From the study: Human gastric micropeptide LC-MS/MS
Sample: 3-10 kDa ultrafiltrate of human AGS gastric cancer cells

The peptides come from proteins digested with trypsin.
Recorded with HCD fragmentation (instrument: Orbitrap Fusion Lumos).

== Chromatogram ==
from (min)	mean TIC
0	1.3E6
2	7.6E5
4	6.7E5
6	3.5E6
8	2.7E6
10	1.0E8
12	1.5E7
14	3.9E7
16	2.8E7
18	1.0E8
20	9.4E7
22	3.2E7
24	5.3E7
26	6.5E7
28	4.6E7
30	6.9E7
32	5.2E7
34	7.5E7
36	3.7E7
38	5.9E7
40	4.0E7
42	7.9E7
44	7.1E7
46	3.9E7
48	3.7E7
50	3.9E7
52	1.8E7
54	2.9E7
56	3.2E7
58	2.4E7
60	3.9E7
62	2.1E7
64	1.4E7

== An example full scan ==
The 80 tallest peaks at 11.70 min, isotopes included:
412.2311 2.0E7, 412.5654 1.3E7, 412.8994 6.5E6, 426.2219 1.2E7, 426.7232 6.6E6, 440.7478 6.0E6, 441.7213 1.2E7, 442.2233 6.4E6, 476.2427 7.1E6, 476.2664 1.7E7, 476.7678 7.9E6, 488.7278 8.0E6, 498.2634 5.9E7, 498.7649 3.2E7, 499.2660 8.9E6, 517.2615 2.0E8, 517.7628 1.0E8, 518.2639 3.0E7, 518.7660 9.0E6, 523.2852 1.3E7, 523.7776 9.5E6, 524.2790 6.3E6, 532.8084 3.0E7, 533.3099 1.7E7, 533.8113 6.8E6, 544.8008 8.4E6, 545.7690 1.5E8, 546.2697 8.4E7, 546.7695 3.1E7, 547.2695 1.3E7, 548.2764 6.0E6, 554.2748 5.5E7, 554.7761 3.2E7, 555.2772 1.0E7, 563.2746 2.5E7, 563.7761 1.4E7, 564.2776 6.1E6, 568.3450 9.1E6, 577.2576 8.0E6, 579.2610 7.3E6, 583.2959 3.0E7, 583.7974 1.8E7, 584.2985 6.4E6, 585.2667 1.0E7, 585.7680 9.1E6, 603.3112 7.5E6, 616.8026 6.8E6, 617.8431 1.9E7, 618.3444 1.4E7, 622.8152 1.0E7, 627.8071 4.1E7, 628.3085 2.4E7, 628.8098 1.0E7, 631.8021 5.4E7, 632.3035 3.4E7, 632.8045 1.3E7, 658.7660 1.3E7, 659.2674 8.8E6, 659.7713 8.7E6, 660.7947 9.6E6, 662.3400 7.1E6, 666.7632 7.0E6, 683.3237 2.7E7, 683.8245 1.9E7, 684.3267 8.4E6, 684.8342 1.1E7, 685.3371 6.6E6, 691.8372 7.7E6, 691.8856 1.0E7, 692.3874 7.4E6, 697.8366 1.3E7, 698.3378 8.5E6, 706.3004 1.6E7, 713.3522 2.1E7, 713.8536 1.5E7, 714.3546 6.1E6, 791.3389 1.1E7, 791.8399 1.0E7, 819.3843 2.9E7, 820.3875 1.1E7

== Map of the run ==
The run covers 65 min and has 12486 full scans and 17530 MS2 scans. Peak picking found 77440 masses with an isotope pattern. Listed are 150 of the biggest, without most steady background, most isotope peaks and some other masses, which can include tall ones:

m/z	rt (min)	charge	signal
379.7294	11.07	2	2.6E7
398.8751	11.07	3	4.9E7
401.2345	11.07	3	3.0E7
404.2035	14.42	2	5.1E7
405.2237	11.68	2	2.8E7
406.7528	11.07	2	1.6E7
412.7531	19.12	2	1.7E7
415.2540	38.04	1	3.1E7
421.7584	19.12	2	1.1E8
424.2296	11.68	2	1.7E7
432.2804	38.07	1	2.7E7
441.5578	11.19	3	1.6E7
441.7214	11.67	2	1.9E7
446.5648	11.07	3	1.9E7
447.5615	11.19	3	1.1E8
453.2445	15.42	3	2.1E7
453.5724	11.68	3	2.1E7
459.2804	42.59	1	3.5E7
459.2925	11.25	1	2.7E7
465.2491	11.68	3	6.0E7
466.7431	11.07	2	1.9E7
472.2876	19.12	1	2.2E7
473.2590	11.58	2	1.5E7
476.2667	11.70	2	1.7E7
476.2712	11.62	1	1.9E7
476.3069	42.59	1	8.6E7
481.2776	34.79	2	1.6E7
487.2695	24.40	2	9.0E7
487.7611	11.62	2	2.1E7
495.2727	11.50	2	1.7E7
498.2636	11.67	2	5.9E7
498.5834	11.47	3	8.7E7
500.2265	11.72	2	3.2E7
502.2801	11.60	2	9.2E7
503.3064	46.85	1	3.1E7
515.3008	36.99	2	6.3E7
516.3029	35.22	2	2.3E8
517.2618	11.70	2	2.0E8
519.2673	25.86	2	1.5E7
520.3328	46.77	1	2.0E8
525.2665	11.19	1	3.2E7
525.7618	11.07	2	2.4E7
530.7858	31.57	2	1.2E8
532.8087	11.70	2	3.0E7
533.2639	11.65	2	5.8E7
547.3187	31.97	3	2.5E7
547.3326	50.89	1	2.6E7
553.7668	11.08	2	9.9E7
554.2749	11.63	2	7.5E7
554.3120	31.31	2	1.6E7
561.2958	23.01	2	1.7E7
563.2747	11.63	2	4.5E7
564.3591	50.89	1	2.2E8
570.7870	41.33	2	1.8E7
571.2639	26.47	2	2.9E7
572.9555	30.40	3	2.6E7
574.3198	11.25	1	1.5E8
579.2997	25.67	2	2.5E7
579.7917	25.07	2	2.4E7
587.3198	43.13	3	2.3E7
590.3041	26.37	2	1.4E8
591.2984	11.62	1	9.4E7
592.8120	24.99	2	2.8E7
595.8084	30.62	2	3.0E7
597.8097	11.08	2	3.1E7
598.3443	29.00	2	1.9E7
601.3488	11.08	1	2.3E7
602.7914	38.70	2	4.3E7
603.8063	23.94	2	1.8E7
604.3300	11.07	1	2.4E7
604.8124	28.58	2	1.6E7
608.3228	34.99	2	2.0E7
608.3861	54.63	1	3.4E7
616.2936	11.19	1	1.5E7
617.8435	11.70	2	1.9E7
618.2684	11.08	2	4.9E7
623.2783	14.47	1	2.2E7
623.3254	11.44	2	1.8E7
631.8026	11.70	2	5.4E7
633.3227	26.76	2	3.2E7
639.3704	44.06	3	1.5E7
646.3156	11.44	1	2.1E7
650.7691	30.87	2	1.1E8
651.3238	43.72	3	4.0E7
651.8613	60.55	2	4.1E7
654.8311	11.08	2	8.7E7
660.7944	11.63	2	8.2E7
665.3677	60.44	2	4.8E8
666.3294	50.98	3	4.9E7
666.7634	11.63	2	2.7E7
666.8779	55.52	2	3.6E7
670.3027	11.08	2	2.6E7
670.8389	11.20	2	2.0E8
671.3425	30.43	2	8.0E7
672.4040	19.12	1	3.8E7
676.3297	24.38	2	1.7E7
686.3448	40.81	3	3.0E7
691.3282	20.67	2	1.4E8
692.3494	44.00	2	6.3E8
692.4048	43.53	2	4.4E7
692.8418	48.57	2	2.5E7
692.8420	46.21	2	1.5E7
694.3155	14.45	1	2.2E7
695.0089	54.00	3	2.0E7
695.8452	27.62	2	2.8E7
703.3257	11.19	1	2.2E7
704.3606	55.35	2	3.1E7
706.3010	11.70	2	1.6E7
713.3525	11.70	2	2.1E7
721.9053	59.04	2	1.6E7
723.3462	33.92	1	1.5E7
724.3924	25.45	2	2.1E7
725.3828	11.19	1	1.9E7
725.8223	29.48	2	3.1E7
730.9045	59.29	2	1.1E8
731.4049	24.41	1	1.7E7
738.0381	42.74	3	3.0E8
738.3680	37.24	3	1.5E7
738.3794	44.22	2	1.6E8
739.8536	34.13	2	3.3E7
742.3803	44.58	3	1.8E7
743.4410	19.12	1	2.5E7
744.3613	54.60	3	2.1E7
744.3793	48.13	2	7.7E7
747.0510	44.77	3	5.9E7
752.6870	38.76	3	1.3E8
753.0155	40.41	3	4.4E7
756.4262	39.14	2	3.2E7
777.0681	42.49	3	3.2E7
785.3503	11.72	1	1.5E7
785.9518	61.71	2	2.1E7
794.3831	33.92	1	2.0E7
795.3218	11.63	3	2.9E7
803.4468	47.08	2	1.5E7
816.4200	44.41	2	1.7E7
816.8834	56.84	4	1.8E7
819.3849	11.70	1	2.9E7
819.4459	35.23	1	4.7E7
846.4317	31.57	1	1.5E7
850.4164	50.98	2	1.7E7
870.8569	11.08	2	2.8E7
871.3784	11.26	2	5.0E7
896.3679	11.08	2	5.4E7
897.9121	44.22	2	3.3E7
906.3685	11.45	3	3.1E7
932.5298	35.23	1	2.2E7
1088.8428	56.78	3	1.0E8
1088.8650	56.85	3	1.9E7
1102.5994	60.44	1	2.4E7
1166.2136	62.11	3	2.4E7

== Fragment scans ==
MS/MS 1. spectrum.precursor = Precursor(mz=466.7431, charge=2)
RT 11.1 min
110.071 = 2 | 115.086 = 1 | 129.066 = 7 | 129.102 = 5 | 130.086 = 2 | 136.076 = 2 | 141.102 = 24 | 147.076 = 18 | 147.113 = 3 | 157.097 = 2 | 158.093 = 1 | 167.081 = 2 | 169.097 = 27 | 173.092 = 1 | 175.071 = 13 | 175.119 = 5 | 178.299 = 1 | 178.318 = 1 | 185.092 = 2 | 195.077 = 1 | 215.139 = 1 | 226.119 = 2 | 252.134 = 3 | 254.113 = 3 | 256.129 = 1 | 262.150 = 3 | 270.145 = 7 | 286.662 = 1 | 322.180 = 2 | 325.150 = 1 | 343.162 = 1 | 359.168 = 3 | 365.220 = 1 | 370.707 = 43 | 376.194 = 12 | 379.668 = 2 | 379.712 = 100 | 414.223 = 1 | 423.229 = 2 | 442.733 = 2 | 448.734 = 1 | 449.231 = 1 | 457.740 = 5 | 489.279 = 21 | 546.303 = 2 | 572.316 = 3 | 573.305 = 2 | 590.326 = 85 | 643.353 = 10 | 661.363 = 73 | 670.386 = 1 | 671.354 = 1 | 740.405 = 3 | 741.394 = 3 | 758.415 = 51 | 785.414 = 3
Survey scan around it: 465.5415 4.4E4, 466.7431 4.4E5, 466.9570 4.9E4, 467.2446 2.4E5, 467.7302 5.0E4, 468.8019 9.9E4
Top candidate: SSPATADKR
Chance of being right: 99%
Source protein: Protein Shroom3 (SHROOM3, Q8TF72)
Fragment ions:
mz,ion
141.102,int PA-CO
147.076,a2
157.097,int SP-CO
158.093,y1-NH3
167.081,int SP-H2O
169.097,int PA
173.092,int AT
175.071,b2
175.119,y1
185.092,int SP
252.134,int PAT-H2O
254.113,b3-H2O
256.129,int SPA
270.145,int PAT
286.662,y5-H2O 2+
322.180,y6-H2O 2+
325.150,b4-H2O
343.162,b4
370.707,y7-H2O 2+
379.712,y7 2+
414.223,y8-H2O 2+
423.229,y8 2+
457.740,prec-H2O 2+
489.279,y4
572.316,y5-H2O
573.305,y5-NH3
590.326,y5
643.353,y6-H2O
661.363,y6
740.405,y7-H2O
741.394,y7-NH3
758.415,y7

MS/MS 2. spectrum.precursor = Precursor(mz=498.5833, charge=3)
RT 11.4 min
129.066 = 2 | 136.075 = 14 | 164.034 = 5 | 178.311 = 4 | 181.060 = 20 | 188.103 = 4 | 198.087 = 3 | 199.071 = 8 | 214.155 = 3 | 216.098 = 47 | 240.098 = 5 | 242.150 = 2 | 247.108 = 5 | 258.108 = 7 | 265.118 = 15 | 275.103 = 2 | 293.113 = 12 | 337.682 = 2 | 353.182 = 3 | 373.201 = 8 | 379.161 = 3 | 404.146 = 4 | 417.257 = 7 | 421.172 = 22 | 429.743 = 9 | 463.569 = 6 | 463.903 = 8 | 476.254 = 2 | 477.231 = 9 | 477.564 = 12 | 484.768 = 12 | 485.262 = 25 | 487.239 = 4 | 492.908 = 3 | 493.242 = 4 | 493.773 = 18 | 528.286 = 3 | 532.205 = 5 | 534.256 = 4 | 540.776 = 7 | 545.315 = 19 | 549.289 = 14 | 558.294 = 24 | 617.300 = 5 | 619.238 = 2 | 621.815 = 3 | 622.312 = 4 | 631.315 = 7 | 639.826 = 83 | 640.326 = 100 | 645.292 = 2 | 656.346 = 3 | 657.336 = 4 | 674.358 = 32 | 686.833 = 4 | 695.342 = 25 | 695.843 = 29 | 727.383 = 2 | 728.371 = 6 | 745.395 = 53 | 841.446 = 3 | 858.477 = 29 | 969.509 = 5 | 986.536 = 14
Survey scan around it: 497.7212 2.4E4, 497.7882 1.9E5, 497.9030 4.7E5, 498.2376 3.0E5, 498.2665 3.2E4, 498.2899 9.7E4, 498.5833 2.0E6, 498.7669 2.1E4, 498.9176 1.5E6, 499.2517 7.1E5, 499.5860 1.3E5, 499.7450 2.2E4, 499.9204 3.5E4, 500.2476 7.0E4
Top candidate: SQYEQLAEQNRK
Chance of being right: 99%
Source protein: Keratin, type I cytoskeletal 10 (KRT10, P13645) (or a close relative), a common contaminant
Fragment ions:
mz,ion
136.075,imm. Y
188.103,a2
198.087,b2-H2O
199.071,b2-NH3
214.155,int QL-CO
216.098,b2
240.098,int EQ-H2O
242.150,int QL
258.108,int EQ
265.118,int YE-CO
275.103,int YE-H2O
293.113,int YE
337.682,y5 2+
373.201,y6 2+
379.161,b3
417.257,y3
421.172,int QYE
429.743,y7 2+
484.768,y8-H2O 2+
485.262,y8-NH3 2+
492.908,prec-NH3 3+
493.242,prec-NH3 3+ iso1
493.773,y8 2+
528.286,y4-NH3
534.256,int YEQL
545.315,y4
549.289,y9-H2O 2+
558.294,y9 2+
619.238,b5-NH3
631.315,y10-NH3 2+
639.826,y10 2+
640.326,y10 2+ iso1
656.346,y5-H2O
657.336,y5-NH3
674.358,y5
695.342,y11-NH3 2+
695.843,y11-NH3 2+ iso1
727.383,y6-H2O
728.371,y6-NH3
745.395,y6
841.446,y7-NH3
858.477,y7
969.509,y8-NH3
986.536,y8

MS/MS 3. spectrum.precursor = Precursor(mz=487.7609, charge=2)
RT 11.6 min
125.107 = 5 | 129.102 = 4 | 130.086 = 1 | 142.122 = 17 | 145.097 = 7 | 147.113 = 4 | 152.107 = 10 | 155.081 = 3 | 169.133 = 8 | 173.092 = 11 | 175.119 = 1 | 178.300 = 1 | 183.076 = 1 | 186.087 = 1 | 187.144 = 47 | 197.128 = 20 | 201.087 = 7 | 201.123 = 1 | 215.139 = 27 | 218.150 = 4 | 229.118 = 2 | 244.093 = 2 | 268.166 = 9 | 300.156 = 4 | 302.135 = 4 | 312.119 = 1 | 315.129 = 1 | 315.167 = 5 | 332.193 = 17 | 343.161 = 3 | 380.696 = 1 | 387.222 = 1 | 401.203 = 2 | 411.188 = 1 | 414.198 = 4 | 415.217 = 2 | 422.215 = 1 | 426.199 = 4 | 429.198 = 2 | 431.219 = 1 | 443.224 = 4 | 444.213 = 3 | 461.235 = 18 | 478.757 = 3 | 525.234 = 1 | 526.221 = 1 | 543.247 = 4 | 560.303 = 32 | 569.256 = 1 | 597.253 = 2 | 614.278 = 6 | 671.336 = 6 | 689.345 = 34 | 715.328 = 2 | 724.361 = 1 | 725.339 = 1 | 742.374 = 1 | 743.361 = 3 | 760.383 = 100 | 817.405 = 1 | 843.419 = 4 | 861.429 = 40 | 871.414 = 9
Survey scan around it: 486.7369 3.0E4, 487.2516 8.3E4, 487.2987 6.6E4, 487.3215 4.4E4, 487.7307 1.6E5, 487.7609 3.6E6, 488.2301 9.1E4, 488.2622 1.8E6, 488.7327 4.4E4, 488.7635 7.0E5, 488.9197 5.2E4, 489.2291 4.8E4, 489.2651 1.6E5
Top candidate: LTAEVENAK
Chance of being right: 99%
Source protein: Keratin, type II cuticular Hb6 (KRT86, O43790) (or a close relative), a common contaminant
Fragment ions:
mz,ion
129.102,y1-H2O
130.086,y1-NH3
145.097,int TA-CO
147.113,y1
155.081,int TA-H2O
173.092,int TA
183.076,int AE-H2O
186.087,int NA
187.144,a2
197.128,b2-H2O
201.087,int AE
201.123,y2-NH3
215.139,b2
218.150,y2
229.118,int EV
244.093,int EN
268.166,b3-H2O
300.156,int AEV
302.135,int TAE
315.129,int ENA
315.167,y3-NH3
332.193,y3
343.161,int VEN
380.696,y7 2+
387.222,a4
401.203,int TAEV
414.198,int VENA
415.217,b4
422.215,y8-H2O 2+
429.198,int AEVE
431.219,y8 2+
443.224,y4-H2O
444.213,y4-NH3
461.235,y4
478.757,prec-H2O 2+
560.303,y5
671.336,y6-H2O
689.345,y6
742.374,y7-H2O
743.361,y7-NH3
760.383,y7
843.419,y8-H2O
861.429,y8

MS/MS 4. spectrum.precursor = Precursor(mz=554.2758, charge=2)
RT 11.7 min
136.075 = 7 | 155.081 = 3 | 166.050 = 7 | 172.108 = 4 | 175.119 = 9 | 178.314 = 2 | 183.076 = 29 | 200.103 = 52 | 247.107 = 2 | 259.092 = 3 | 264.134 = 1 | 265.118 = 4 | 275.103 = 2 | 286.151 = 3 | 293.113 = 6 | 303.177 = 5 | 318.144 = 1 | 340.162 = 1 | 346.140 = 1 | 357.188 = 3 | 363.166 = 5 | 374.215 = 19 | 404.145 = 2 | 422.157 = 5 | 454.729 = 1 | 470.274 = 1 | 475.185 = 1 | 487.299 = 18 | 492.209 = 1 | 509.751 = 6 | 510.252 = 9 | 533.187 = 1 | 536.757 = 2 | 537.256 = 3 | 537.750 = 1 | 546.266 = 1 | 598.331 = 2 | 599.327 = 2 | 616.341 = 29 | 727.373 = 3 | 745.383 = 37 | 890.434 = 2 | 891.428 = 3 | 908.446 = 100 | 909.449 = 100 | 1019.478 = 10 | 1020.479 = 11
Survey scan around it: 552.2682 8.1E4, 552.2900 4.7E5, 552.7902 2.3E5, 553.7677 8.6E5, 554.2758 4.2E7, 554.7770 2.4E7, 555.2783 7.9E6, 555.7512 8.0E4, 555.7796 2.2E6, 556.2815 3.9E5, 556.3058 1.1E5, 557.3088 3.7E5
Top candidate: AQYEEIAQR
Chance of being right: 99%
Source protein: Keratin, type II cytoskeletal 2 epidermal (KRT2, P35908) (or a close relative), a common contaminant
Fragment ions:
mz,ion
136.075,imm. Y
172.108,a2
175.119,y1
183.076,b2-NH3
200.103,b2
259.092,int EE
265.118,int YE-CO
275.103,int YE-H2O
286.151,y2-NH3
293.113,int YE
303.177,y2
346.140,b3-NH3
357.188,y3-NH3
363.166,b3
374.215,y3
404.145,int YEE-H2O
422.157,int YEE
454.729,y7 2+
470.274,y4-NH3
475.185,b4-NH3
487.299,y4
492.209,b4
509.751,y8-H2O 2+
598.331,y5-H2O
616.341,y5
727.373,y6-H2O
745.383,y6
890.434,y7-H2O
891.428,y7-NH3
908.446,y7
909.449,y7 iso1
1019.478,y8-NH3
1020.479,y8-NH3 iso1

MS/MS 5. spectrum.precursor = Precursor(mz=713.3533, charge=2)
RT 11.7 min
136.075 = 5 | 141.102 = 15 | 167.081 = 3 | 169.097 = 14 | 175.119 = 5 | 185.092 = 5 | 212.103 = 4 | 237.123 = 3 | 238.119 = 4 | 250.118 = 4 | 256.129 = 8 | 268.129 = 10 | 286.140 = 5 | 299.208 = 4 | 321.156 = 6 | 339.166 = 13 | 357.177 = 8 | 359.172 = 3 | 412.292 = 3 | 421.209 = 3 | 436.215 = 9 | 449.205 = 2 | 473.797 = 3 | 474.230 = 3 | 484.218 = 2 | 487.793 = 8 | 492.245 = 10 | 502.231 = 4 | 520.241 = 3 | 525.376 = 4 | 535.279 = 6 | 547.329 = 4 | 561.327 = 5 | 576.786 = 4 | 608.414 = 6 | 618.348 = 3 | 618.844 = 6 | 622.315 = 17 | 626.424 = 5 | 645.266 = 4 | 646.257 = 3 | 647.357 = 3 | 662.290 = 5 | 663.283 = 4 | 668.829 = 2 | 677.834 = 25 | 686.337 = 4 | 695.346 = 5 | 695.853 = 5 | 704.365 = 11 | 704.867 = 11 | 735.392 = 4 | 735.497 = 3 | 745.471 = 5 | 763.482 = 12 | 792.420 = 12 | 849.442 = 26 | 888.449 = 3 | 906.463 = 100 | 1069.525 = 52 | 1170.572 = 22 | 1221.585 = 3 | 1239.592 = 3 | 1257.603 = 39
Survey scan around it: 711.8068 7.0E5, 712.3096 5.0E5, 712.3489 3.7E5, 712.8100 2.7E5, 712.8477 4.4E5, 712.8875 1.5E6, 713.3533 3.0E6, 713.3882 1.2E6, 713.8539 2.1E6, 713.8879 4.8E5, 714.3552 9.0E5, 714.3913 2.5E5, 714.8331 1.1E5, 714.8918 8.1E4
Top candidate: APSTYGGGLSVSSSR
Chance of being right: 99%
Source protein: Keratin, type I cytoskeletal 14 (KRT14, P02533) (or a close relative), a common contaminant
Fragment ions:
mz,ion
136.075,imm. Y
141.102,a2
167.081,int PS-H2O
169.097,b2
175.119,y1
185.092,int PS
238.119,b3-H2O
256.129,b3
268.129,int PST-H2O
286.140,int PST
339.166,b4-H2O
357.177,b4
436.215,y4
449.205,int PSTY
492.245,a5
502.231,b5-H2O
520.241,b5
535.279,y5
576.786,y12-H2O 2+
622.315,y6
668.829,y14-H2O 2+
677.834,y14 2+
735.392,y7
792.420,y8
849.442,y9
888.449,y10-H2O
906.463,y10
1069.525,y11
1170.572,y12
1239.592,y13-H2O
1257.603,y13

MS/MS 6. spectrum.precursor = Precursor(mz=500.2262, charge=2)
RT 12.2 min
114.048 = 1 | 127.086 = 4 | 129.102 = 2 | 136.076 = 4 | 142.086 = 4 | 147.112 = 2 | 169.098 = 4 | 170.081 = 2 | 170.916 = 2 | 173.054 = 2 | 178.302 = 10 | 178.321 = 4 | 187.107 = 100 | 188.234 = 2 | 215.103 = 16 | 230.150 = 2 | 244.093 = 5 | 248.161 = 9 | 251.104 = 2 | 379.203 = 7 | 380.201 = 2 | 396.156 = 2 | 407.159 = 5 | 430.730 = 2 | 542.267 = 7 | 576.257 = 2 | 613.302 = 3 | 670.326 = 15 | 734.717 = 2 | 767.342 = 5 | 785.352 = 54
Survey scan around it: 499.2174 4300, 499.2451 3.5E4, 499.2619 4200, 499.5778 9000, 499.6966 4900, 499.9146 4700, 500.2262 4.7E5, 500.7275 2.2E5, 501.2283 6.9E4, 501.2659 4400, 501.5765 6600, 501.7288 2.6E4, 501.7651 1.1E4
Top candidate: DVDGAYMTK
Chance of being right: 99%
Source protein: Keratin, type II cytoskeletal 1 (KRT1, P04264) (or a close relative), a common contaminant
Fragment ions:
mz,ion
129.102,y1-H2O
136.076,imm. Y
147.112,y1
187.107,a2
215.103,b2
230.150,y2-H2O
244.093,int DGA
248.161,y2
379.203,y3
407.159,int DGAY
542.267,y4
613.302,y5
670.326,y6
767.342,y7-H2O
785.352,y7

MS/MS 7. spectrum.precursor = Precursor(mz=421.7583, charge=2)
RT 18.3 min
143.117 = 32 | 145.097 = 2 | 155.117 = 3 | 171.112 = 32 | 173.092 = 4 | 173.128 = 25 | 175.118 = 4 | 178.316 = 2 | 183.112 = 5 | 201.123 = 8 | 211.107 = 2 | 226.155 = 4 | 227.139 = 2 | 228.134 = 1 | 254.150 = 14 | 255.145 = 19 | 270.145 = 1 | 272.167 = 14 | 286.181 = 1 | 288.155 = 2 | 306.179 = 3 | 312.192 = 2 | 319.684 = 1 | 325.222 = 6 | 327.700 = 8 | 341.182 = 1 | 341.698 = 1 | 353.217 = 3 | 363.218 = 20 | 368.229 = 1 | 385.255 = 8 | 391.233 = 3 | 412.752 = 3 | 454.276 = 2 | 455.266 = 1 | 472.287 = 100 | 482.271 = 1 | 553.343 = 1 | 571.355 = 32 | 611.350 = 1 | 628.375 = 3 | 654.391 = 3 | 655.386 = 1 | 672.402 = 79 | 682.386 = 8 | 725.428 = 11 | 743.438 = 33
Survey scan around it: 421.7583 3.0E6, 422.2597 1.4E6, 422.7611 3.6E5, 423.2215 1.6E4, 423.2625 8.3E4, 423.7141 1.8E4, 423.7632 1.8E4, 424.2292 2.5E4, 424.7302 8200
Top candidate: VATVSLPR
Chance of being right: 99%
Source protein: Trypsin (P00761, Sus scrofa), a common contaminant
Fragment ions:
mz,ion
143.117,a2
145.097,int AT-CO
171.112,b2
173.092,int AT
173.128,int TV-CO
175.118,y1
183.112,int TV-H2O
201.123,int TV
228.134,y4-NH3 2+
254.150,b3-H2O
255.145,y2-NH3
270.145,int TVS-H2O
272.167,y2
286.181,y5 2+
288.155,int TVS
327.700,y6-H2O 2+
353.217,b4-H2O
363.218,y7-H2O 2+
368.229,y3-NH3
385.255,y3
412.752,prec-H2O 2+
454.276,y4-H2O
472.287,y4
654.391,y6-H2O
672.402,y6
725.428,y7-H2O
743.438,y7

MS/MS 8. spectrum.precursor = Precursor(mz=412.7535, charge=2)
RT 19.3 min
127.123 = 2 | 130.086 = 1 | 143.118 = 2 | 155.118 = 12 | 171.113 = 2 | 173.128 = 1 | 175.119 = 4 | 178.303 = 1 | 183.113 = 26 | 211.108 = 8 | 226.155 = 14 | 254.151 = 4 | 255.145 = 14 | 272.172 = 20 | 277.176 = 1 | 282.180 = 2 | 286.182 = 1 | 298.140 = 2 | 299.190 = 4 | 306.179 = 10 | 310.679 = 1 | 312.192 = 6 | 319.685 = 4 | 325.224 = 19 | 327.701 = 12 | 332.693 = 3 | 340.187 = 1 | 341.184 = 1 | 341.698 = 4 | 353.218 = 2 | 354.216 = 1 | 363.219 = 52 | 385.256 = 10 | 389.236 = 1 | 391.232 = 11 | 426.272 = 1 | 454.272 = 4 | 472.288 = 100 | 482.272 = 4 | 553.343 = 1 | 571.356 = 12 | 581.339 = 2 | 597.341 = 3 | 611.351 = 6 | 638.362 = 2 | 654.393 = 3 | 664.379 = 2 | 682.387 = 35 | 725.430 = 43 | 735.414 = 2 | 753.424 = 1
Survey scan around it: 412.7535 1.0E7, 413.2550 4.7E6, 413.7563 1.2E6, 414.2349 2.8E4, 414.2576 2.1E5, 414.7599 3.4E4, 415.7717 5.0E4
Top candidate: GPVSPLVR
Chance of being right: 40%
Source protein: Zinc finger HIT domain-containing protein 2 (ZNHIT2, Q9UHR6), if the peptide is right
Fragment ions:
mz,ion
175.119,y1
226.155,a3
254.151,b3
277.176,y5-H2O 2+
286.182,y5 2+
341.184,b4
553.343,y5-H2O
571.356,y5

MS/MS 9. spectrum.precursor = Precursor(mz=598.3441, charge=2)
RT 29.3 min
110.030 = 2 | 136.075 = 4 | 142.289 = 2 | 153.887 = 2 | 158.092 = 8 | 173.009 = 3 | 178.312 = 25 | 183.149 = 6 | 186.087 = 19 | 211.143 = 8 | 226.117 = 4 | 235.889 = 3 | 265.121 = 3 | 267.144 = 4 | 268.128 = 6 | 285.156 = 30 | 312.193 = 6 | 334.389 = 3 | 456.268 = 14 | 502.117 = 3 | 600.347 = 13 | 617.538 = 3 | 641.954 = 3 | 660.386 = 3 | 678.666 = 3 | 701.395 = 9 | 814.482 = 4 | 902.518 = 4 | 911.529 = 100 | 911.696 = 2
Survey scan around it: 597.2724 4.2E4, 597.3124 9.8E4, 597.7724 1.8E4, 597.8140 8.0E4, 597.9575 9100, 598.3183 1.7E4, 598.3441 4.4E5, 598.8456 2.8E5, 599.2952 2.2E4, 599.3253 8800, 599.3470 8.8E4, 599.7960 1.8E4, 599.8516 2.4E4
Top candidate: NAVPITPTLNR
Chance of being right: 99%
Source protein: Alpha-S2-casein (CSN1S2, P02663, Bos taurus), a common contaminant
Fragment ions:
mz,ion
158.092,a2
183.149,int PI-CO
186.087,b2
211.143,int PI
267.144,b3-H2O
268.128,b3-NH3
285.156,b3
312.193,int PIT
456.268,y8 2+
600.347,y5
701.395,y6
814.482,y7
911.529,y8

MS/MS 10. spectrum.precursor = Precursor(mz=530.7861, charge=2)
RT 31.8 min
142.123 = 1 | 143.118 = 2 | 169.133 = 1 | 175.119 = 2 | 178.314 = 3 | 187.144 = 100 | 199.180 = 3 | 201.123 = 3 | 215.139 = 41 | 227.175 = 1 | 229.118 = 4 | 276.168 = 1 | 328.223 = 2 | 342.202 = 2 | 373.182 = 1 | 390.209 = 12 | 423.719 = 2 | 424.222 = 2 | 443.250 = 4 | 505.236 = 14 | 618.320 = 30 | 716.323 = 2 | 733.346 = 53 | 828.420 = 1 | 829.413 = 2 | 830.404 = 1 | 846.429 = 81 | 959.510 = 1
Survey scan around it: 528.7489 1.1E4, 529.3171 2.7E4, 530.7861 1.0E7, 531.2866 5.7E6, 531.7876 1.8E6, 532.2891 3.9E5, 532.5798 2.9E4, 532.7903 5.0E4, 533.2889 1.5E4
Top candidate: TLLDIDNTR
Chance of being right: 99%
Source protein: Keratin, type I cytoskeletal 9 (KRT9, P35527) (or a close relative), a common contaminant
Fragment ions:
mz,ion
175.119,y1
187.144,a2
199.180,int LL-CO
201.123,int LD-CO
215.139,b2
227.175,int LL
229.118,int LD
276.168,y2
328.223,b3
342.202,int LLD
373.182,y3-NH3
390.209,y3
423.719,y7 2+
424.222,y7 2+ iso1
443.250,b4
505.236,y4
618.320,y5
716.323,y6-NH3
733.346,y6
828.420,y7-H2O
846.429,y7
959.510,y8

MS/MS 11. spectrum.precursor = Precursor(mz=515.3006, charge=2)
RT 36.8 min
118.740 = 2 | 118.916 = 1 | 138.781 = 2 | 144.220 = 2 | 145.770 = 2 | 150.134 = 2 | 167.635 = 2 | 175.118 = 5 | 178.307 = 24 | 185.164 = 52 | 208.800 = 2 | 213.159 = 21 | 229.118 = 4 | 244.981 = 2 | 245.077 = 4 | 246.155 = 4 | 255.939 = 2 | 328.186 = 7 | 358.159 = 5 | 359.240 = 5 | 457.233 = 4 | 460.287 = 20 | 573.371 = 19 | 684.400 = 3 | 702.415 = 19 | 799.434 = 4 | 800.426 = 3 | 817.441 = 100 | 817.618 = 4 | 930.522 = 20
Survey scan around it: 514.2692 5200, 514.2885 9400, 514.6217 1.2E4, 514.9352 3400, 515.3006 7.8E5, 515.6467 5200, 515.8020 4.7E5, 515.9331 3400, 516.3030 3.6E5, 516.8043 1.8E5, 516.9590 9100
Top candidate: VLDELTLAR
Chance of being right: 99%
Source protein: Keratin, type I cytoskeletal 19 (KRT19, P08727) (or a close relative)
Fragment ions:
mz,ion
175.118,y1
185.164,a2
213.159,b2
229.118,int LD
245.077,int DE
246.155,y2
328.186,b3
358.159,int LDE
359.240,y3
457.233,b4
460.287,y4
573.371,y5
684.400,y6-H2O
702.415,y6
799.434,y7-H2O
817.441,y7
930.522,y8

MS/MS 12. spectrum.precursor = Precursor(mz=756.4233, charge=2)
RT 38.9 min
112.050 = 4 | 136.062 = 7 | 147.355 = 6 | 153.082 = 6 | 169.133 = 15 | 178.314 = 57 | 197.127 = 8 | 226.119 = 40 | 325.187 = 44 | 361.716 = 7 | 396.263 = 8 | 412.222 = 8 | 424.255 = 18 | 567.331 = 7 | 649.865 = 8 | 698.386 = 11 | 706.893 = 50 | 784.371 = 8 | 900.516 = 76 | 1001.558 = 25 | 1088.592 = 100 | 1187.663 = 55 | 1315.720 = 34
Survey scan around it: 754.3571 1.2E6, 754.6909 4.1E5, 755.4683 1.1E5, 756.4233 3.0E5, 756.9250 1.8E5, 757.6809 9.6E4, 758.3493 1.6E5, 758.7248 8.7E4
Top candidate: VPQVSTPTLVEVSR
Chance of being right: 90%
Source protein: Albumin (ALB, P02768)
Fragment ions:
mz,ion
169.133,a2
197.127,b2
226.119,int PQ
325.187,b3
396.263,a4
424.255,b4
706.893,y13 2+
900.516,y8
1001.558,y9
1088.592,y10
1187.663,y11
1315.720,y12

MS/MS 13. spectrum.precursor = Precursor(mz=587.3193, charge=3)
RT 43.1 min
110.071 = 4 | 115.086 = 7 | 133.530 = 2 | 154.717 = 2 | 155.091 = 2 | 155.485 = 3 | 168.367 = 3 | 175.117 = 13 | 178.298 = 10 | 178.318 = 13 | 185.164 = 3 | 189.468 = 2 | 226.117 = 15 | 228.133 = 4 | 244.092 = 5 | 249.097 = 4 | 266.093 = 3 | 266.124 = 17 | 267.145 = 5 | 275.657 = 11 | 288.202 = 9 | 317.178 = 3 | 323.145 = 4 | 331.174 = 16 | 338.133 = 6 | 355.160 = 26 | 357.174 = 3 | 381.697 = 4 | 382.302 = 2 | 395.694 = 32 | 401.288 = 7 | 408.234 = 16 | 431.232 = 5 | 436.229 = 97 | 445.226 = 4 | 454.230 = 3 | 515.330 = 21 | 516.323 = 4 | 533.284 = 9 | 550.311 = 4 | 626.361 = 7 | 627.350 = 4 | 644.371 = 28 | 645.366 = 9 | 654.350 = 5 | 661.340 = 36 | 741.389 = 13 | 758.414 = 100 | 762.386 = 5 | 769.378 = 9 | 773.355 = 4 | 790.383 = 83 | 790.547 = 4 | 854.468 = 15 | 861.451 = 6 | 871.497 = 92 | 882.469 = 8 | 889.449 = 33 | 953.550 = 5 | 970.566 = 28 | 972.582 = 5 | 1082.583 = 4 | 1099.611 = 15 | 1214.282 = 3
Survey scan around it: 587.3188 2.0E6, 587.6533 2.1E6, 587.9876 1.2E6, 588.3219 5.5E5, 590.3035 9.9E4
Top candidate: HQGLPQEVLNENLLR
Chance of being right: 99%
Source protein: Alpha-S1-casein (CSN1S1, P02662, Bos taurus), a common contaminant
Fragment ions:
mz,ion
110.071,imm. H
175.117,y1
226.117,int PQ
228.133,int LN
244.092,int NE
249.097,b2-NH3
266.124,b2
267.145,b5 2+
288.202,y2
323.145,b3
331.174,b6 2+
355.160,int PQE
357.174,int QEV
395.694,b7 2+
401.288,y3
408.234,a4
436.229,b4
445.226,b8 2+
454.230,int PQEV
515.330,y4
533.284,b5
550.311,y9 2+
626.361,y5-H2O
627.350,y5-NH3
644.371,y5
654.350,y11-NH3 2+
661.340,b6
741.389,y6-NH3
758.414,y6
762.386,a7
773.355,b7-NH3
790.383,b7
854.468,y7-NH3
861.451,a8
871.497,y7
889.449,b8
953.550,y8-NH3
970.566,y8
1082.583,y9-NH3
1099.611,y9

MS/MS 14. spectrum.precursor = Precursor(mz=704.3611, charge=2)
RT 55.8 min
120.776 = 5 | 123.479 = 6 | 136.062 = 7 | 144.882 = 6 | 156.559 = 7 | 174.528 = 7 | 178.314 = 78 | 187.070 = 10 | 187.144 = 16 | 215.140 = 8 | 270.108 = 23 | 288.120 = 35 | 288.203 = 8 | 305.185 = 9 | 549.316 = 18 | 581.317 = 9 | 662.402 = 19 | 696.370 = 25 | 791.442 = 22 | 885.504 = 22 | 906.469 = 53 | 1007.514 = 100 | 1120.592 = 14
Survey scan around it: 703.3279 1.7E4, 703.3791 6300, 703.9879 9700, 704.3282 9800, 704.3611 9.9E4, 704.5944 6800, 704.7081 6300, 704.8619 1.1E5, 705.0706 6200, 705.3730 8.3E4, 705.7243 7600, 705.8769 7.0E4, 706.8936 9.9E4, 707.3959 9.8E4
Top candidate: ADTLTDEINFLR
Chance of being right: 99%
Source protein: Keratin, type II cytoskeletal 6A (KRT6A, P02538) (or a close relative), a common contaminant
Fragment ions:
mz,ion
187.070,b2
187.144,int TL-CO
215.140,int TL
270.108,b3-H2O
288.120,b3
288.203,y2
549.316,y4
662.402,y5
791.442,y6
906.469,y7
1007.514,y8
1120.592,y9

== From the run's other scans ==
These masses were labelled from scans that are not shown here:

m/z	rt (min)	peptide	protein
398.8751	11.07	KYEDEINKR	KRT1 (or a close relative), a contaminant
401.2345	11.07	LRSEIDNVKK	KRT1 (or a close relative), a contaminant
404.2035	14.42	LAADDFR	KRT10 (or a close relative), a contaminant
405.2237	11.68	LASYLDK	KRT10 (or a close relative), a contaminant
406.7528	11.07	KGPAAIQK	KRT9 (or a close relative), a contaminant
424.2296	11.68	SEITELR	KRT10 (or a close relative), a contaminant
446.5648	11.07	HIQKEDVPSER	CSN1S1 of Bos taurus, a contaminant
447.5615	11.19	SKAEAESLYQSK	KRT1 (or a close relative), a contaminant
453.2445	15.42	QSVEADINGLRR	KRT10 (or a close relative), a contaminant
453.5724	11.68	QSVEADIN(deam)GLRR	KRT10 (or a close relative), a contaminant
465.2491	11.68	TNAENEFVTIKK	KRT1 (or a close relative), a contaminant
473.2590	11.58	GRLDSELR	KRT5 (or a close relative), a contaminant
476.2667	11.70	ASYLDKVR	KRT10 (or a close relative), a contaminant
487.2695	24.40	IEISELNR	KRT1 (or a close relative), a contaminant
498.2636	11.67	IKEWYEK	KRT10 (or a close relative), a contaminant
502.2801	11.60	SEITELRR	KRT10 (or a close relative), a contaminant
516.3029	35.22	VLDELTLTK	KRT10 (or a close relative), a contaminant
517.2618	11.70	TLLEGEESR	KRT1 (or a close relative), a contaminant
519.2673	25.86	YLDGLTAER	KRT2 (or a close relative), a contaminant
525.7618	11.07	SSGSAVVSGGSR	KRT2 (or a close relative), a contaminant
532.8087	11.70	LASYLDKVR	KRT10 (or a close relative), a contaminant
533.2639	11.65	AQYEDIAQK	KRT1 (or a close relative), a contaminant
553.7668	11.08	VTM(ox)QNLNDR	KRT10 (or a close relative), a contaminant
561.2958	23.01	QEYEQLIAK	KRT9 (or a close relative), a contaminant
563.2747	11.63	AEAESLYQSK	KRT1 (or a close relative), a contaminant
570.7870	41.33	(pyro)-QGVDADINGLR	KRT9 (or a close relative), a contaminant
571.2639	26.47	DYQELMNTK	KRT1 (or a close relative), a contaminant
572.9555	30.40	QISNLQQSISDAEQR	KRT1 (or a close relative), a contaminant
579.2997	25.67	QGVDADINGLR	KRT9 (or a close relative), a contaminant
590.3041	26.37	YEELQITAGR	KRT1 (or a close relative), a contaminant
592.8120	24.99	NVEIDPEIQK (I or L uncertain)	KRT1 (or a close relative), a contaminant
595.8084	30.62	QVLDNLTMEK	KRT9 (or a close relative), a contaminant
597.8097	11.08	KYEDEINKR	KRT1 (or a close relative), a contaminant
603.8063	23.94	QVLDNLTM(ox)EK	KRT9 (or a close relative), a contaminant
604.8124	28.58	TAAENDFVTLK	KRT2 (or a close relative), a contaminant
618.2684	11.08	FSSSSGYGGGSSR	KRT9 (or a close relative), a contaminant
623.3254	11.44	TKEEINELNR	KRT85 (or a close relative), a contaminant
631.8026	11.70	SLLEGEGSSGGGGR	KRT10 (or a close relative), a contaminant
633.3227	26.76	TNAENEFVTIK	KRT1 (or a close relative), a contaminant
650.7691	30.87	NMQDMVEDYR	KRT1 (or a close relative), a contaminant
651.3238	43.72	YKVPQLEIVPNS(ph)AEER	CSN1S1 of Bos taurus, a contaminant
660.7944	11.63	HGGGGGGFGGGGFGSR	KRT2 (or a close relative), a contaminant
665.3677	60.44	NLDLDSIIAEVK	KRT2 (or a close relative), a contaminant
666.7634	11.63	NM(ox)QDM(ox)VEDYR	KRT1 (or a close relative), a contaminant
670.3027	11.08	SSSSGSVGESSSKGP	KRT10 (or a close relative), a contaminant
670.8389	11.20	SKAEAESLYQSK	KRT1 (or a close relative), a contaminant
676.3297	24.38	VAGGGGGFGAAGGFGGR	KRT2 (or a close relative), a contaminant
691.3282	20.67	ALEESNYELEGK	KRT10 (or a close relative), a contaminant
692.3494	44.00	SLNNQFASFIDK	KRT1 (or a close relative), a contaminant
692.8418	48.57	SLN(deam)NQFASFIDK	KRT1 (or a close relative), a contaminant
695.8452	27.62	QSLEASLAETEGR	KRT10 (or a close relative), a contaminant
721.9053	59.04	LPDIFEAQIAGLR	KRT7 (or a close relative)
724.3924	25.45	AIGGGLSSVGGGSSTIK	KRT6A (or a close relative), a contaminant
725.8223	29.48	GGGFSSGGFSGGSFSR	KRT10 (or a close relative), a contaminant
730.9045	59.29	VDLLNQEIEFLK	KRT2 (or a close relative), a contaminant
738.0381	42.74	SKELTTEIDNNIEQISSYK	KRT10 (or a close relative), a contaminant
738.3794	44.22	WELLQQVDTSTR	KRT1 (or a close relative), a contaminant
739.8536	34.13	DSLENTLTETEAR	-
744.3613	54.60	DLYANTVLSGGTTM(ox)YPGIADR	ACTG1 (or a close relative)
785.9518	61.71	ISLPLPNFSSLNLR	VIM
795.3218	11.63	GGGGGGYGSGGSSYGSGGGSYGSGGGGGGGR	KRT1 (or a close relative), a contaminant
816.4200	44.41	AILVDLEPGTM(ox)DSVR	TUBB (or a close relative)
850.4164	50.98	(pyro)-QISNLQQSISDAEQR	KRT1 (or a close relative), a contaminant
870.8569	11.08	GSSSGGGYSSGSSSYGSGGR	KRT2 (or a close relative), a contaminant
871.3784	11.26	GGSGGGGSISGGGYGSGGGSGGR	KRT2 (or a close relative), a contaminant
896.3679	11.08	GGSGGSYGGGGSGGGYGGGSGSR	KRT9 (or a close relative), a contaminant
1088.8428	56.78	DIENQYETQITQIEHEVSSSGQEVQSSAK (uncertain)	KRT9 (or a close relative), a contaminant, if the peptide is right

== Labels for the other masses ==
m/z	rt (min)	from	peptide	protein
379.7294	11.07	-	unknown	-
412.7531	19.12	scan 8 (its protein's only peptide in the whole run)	GPVSPLVR (only a guess)	ZNHIT2, if the peptide is right (rests on one peptide)
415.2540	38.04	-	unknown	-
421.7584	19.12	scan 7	VATVSLPR	Trypsin (P00761) of Sus scrofa, a contaminant
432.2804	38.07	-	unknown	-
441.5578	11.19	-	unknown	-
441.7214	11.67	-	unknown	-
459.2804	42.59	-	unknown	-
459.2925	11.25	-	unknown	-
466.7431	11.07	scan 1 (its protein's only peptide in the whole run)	SSPATADKR	SHROOM3 (rests on one peptide)
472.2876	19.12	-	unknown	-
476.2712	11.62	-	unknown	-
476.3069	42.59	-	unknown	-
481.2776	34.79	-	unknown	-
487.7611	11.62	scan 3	LTAEVENAK	KRT86 (or a close relative), a contaminant
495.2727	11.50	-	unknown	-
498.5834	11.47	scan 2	SQYEQLAEQNRK	KRT10 (or a close relative), a contaminant
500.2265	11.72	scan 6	DVDGAYMTK	KRT1 (or a close relative), a contaminant
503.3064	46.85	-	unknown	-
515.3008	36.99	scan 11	VLDELTLAR	KRT19 (or a close relative)
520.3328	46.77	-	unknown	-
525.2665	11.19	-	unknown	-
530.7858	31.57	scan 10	TLLDIDNTR	KRT9 (or a close relative), a contaminant
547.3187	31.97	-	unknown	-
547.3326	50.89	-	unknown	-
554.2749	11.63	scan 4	AQYEEIAQR	KRT2 (or a close relative), a contaminant
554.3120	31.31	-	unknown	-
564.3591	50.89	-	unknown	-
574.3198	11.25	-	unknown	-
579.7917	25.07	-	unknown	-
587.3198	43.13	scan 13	HQGLPQEVLNENLLR	CSN1S1 of Bos taurus, a contaminant
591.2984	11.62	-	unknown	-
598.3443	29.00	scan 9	NAVPITPTLNR	CSN1S2 of Bos taurus, a contaminant
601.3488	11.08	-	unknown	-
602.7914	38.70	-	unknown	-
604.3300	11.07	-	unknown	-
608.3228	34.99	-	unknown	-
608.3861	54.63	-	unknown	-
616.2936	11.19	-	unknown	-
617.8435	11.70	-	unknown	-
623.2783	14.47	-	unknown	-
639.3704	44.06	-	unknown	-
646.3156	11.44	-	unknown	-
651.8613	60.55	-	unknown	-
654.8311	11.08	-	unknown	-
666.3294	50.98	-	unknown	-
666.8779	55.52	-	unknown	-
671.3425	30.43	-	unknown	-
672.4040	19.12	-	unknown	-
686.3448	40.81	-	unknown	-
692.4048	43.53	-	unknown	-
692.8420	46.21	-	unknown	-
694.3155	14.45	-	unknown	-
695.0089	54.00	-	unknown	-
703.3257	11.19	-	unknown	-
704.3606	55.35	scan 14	ADTLTDEINFLR	KRT6A (or a close relative), a contaminant
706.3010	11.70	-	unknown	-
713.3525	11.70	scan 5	APSTYGGGLSVSSSR	KRT14 (or a close relative), a contaminant
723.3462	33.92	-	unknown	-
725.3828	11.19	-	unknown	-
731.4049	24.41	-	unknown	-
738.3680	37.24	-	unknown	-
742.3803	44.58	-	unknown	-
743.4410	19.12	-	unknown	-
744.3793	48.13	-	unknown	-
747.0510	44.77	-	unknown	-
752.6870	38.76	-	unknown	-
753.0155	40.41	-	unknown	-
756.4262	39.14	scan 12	VPQVSTPTLVEVSR	ALB
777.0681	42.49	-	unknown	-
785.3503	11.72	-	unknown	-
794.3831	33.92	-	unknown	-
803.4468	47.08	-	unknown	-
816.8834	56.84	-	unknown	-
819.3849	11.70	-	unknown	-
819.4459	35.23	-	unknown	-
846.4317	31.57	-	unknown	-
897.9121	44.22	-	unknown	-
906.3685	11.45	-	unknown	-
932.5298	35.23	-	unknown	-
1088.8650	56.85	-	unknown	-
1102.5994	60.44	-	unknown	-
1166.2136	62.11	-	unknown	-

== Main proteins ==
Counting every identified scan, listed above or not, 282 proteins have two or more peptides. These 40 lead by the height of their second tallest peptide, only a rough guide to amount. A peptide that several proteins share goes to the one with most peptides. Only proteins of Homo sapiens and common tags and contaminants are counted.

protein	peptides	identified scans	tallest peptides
Keratin, type I cytoskeletal 10 (KRT10, P13645), a common contaminant	57	274	3.4E8 3.0E8 2.3E8
Keratin, type II cytoskeletal 1 (KRT1, P04264), a common contaminant	71	275	6.3E8 2.0E8 2.0E8
Keratin, type I cytoskeletal 9 (KRT9, P35527), a common contaminant	35	105	1.6E8 1.2E8 1.0E8
Keratin, type II cytoskeletal 2 epidermal (KRT2, P35908), a common contaminant	45	147	4.8E8 1.1E8 8.2E7
Alpha-S1-casein (CSN1S1, P02662, Bos taurus), a common contaminant	7	13	5.6E7 4.0E7 2.3E7
Actin, cytoplasmic 2 (ACTG1, P63261) (or a close relative)	23	71	3.8E7 2.4E7 2.1E7
Keratin, type II cytoskeletal 6A (KRT6A, P02538), a common contaminant	14	31	3.1E7 2.1E7 1.0E7
Albumin (ALB, P02769, Bos taurus), a common contaminant	12	29	2.8E7 1.9E7 9.0E6
Keratin, type II cytoskeletal 5 (KRT5, P13647), a common contaminant	21	45	1.5E7 1.5E7 1.1E7
Trypsin (P00761, Sus scrofa), a common contaminant	7	76	1.1E8 1.4E7 1.3E7
Keratin, type II cytoskeletal 8 (KRT8, P05787)	18	30	1.3E8 1.0E7 4.1E6
Annexin A2 (ANXA2, P07355)	18	29	1.3E7 1.0E7 8.0E6
Histone H4 (H4C1, P62805)	7	16	1.3E7 1.0E7 3.6E6
Keratin, type I cytoskeletal 19 (KRT19, P08727)	16	38	6.3E7 8.0E6 3.4E6
Myosin-9 (MYH9, P35579)	37	49	1.1E7 7.4E6 6.7E6
Keratin, type I cytoskeletal 14 (KRT14, P02533), a common contaminant	16	46	2.1E7 6.4E6 2.7E6
Keratin, type I cytoskeletal 16 (KRT16, P08779), a common contaminant	15	34	7.7E6 6.0E6 4.5E6
Vimentin (VIM, P08670)	21	33	2.1E7 5.7E6 4.5E6
Kappa-casein (CSN3, P02668, Bos taurus), a common contaminant	4	4	1.6E7 5.3E6 9.8E5
Keratin, type I cuticular Ha1 (KRT31, Q15323), a common contaminant	8	15	6.6E6 4.8E6 3.1E6
Histone H2B type 1-D (H2BC5, P58876) (or a close relative)	3	5	2.7E7 4.3E6 1.9E6
Tubulin beta-4B chain (TUBB4B, P68371)	13	20	4.8E6 4.1E6 2.5E6
Calreticulin (CALR, P27797)	6	11	9.7E6 4.0E6 1.5E6
ATP synthase F(1) complex subunit alpha, mitochondrial (ATP5F1A, P25705)	12	16	4.2E6 3.9E6 2.9E6
Keratin, type II cuticular Hb6 (KRT86, O43790) (or a close relative), a common contaminant	3	7	2.1E7 3.6E6 2.4E6
Keratin, type II cytoskeletal 7 (KRT7, P08729)	8	8	1.6E7 3.4E6 2.4E6
Myosin regulatory light chain 12A (MYL12A, P19105) (or a close relative)	2	3	6.7E6 3.4E6
Protein disulfide-isomerase A3 (PDIA3, P30101)	15	22	3.4E6 3.2E6 1.6E6
Protein disulfide-isomerase A6 (PDIA6, Q15084)	10	13	4.7E6 3.1E6 2.4E6
Elongation factor 1-alpha 1 (EEF1A1, P68104) (or a close relative)	5	6	7.5E6 3.0E6 8.3E5
Endoplasmic reticulum chaperone BiP (HSPA5, P11021)	17	19	3.8E6 2.9E6 2.7E6
Hornerin (HRNR, Q86YZ3), a common contaminant	15	17	9.3E6 2.9E6 2.8E6
Keratin, type I cytoskeletal 18 (KRT18, P05783)	9	12	3.1E6 2.9E6 1.5E6
Albumin (ALB, P02768)	4	7	3.2E7 2.9E6 2.7E6
Alpha-S2-casein (CSN1S2, P02663, Bos taurus), a common contaminant	3	4	1.9E7 2.9E6 2.0E6
Junction plakoglobin (JUP, P14923)	12	14	3.7E6 2.8E6 2.8E6
Tropomyosin alpha-1 chain (TPM1, P09493)	4	4	3.8E6 2.8E6 1.6E5
Heat shock cognate 71 kDa protein (HSPA8, P11142)	11	14	6.0E6 2.6E6 9.3E5
Tubulin alpha-1A chain (TUBA1A, Q71U36) (or a close relative)	7	7	3.0E6 2.6E6 2.3E6
Dermcidin (DCD, P81605), a common contaminant	3	3	1.4E7 2.6E6 6.2E5